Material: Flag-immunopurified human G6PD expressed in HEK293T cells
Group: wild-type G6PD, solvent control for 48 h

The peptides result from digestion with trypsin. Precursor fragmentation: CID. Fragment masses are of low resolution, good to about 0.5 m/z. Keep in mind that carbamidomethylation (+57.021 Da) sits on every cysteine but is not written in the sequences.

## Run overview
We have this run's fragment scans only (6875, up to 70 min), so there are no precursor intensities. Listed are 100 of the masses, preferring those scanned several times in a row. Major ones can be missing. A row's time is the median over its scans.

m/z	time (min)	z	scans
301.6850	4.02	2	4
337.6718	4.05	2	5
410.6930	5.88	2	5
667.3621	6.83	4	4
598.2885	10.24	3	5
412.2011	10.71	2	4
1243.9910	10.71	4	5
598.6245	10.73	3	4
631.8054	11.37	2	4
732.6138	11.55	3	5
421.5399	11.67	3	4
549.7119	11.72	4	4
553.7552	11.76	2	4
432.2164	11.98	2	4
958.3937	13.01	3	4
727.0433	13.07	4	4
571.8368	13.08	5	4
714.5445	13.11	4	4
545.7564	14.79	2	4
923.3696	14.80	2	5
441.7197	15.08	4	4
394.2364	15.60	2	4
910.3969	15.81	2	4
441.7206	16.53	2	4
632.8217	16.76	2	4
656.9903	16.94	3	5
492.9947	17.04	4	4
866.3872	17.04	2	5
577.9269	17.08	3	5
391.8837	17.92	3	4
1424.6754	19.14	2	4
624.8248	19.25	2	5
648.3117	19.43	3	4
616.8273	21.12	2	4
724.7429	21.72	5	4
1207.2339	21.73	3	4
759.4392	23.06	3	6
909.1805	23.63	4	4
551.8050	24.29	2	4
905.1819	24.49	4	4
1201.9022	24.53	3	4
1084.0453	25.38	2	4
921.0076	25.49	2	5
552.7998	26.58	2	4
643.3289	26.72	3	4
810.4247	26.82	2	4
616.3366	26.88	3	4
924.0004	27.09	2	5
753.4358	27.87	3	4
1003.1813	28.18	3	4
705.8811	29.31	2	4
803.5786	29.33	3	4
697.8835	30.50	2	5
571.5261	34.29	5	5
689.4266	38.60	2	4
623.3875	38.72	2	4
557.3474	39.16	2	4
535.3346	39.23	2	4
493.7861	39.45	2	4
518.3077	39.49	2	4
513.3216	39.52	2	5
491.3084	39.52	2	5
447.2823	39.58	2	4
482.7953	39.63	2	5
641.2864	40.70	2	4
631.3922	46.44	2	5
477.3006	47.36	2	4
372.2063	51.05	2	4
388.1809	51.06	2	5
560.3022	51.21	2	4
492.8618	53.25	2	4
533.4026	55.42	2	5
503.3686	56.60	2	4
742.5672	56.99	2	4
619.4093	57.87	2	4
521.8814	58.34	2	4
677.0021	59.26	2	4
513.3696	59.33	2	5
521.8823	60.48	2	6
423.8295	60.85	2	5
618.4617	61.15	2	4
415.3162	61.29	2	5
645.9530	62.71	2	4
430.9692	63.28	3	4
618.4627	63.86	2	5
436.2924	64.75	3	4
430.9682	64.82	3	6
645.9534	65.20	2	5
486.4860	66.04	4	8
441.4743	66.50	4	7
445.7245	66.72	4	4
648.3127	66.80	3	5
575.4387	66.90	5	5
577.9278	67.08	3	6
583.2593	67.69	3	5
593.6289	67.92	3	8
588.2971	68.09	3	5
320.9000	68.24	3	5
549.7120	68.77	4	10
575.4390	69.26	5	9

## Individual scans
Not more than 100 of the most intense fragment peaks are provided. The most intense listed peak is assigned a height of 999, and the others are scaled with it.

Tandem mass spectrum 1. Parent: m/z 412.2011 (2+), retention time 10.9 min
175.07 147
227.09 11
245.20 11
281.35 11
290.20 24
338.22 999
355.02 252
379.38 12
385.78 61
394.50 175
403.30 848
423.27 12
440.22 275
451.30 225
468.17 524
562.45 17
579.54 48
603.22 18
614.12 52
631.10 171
Assigned peaks: y1 +R at 175.07 | y2 +Y at 338.22 | y3 +L at 451.30 | b4-H2O at 355.02 | b5-H2O at 468.17 | b6-H2O at 631.10 | parent-H2O 2+ at 403.30
Candidate sequences:
  EEGGLYR	fairly confident, 85%
From: Protein misato homolog 1 (MSTO1, Q9BUK6)

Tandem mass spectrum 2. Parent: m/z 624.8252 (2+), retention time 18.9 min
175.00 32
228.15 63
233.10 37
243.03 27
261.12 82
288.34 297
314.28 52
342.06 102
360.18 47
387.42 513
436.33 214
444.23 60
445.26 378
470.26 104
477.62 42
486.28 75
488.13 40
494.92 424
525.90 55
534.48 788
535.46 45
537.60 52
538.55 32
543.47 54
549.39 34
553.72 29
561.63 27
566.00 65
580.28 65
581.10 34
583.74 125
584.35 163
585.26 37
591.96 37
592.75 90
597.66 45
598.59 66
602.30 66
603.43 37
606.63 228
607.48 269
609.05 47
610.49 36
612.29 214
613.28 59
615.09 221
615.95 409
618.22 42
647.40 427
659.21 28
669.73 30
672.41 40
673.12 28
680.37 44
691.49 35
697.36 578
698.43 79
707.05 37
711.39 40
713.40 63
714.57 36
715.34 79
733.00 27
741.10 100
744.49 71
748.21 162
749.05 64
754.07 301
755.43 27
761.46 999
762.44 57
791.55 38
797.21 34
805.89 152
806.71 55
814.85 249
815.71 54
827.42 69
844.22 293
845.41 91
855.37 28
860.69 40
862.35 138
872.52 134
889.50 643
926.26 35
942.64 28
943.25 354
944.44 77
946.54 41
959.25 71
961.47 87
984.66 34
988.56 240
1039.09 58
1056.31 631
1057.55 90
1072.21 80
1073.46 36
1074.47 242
Assigned peaks: y1 +R at 175.00 | y2 +L at 288.34 | y3 +V at 387.42 | y4 +M[Oxidation] at 534.48 | y5 +L at 647.40 | y6 +N at 761.46 | y7 +Q at 889.50 | y7 2+ at 445.26 | y8 +V at 988.56 | y8 2+ at 494.92 | b2 +EM at 261.12 | b3 +V at 360.18 | b4 +Q at 488.13 | b5 +N at 602.30 | b6 +L at 715.34 | b7 +M[Oxidation] at 862.35 | b8 +V at 961.47 | b9 +L at 1074.47 | y6-NH3 at 744.49 | y7-NH3 at 872.52 | b2-H2O at 243.03 | b3-H2O at 342.06 | b4-H2O at 470.26 | b5-H2O at 584.35 | b6-H2O at 697.36 | a2 at 233.10 | parent-H2O 2+ at 615.95 | y4 isotope at 535.46 | y6 isotope at 762.44
Candidate sequences:
  EMVQNLM[Oxidation]VLR	confident, 99%
From: Glucose-6-phosphate 1-dehydrogenase (G6PD, P11413)

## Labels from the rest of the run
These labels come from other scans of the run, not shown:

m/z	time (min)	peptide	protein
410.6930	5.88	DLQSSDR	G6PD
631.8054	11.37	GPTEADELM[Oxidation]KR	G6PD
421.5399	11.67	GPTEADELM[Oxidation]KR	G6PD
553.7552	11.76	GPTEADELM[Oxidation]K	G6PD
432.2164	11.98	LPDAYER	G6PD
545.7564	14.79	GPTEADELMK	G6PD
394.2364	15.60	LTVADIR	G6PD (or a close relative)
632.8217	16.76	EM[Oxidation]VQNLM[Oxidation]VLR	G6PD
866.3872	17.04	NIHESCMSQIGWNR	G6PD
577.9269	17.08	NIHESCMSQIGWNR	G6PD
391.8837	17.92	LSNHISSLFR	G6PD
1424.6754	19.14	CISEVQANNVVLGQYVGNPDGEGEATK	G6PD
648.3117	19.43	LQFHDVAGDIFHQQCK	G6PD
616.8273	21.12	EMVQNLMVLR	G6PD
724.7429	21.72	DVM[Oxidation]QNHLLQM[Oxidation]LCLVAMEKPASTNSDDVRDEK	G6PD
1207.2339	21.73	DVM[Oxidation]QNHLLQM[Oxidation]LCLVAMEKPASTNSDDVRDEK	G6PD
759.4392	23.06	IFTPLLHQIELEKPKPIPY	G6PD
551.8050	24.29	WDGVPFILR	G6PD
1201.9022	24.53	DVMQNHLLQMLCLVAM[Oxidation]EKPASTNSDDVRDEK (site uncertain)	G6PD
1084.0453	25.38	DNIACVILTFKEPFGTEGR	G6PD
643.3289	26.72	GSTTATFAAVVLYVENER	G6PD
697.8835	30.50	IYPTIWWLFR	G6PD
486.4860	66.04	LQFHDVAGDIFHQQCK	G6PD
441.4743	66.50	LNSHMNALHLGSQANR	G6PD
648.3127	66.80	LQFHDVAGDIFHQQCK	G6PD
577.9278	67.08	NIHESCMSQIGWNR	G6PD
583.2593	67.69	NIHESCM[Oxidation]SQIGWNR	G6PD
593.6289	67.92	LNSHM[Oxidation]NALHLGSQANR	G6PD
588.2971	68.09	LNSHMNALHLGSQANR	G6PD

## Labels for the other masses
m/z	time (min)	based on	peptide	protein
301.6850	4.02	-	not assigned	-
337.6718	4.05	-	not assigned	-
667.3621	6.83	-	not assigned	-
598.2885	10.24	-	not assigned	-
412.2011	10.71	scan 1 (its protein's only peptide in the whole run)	EEGGLYR	MSTO1 (rests on one peptide)
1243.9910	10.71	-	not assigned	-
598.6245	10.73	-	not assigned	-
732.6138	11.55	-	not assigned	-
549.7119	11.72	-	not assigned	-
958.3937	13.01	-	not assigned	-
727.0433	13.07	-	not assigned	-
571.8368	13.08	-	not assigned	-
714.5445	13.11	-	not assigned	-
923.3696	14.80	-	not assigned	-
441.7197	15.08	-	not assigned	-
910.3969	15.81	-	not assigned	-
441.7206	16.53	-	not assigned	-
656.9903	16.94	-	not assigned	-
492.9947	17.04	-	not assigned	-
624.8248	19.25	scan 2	EMVQNLM[Oxidation]VLR	G6PD
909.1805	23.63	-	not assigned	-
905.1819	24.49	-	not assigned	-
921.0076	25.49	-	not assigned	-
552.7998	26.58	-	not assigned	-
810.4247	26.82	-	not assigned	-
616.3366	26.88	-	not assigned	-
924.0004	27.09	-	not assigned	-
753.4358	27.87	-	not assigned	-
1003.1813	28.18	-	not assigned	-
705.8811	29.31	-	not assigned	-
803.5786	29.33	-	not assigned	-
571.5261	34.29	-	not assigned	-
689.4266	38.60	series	probably an ethoxylated polymer, in a series with steps of C2H4O	-
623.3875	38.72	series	probably an ethoxylated polymer, in a series with steps of C2H4O	-
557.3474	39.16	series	probably an ethoxylated polymer, in a series with steps of C2H4O	-
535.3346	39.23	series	probably an ethoxylated polymer, in a series with steps of C2H4O	-
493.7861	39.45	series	probably an ethoxylated polymer, in a series with steps of C2H4O	-
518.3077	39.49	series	probably an ethoxylated polymer, in a series with steps of C2H4O	-
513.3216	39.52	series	probably an ethoxylated polymer, in a series with steps of C2H4O	-
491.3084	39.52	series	probably an ethoxylated polymer, in a series with steps of C2H4O	-
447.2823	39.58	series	probably an ethoxylated polymer, in a series with steps of C2H4O	-
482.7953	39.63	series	probably an ethoxylated polymer, in a series with steps of C2H4O	-
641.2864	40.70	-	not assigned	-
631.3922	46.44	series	probably an ethoxylated polymer, in a series with steps of C2H4O	-
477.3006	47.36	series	probably an ethoxylated polymer, in a series with steps of C2H4O	-
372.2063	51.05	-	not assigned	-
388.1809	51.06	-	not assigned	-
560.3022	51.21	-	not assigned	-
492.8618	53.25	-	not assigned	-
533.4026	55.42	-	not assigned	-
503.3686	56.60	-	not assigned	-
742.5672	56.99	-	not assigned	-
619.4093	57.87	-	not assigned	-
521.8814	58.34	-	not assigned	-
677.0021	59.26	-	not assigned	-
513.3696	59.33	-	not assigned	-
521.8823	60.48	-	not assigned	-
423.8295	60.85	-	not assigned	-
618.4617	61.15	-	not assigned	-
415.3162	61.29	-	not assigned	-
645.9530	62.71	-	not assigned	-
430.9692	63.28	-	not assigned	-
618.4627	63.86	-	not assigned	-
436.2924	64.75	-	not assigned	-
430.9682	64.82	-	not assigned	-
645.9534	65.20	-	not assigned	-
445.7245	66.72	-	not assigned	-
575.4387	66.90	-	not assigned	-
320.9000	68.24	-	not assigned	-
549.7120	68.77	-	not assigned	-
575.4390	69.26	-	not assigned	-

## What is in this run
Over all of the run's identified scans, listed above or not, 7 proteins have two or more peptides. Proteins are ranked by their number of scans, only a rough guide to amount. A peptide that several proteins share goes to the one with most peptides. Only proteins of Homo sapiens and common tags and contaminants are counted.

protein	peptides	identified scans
Glucose-6-phosphate 1-dehydrogenase (G6PD, P11413)	80	842
Keratin, type II cytoskeletal 1 (KRT1, P04264), a common contaminant	16	19
Keratin, type I cytoskeletal 10 (KRT10, P13645), a common contaminant	11	18
Trypsin (P00761, Sus scrofa), a common contaminant	4	17
Keratin, type I cytoskeletal 9 (KRT9, P35527), a common contaminant	7	12
Dermcidin (DCD, P81605), a common contaminant	3	5
Keratin, type II cytoskeletal 2 epidermal (KRT2, P35908), a common contaminant	2	2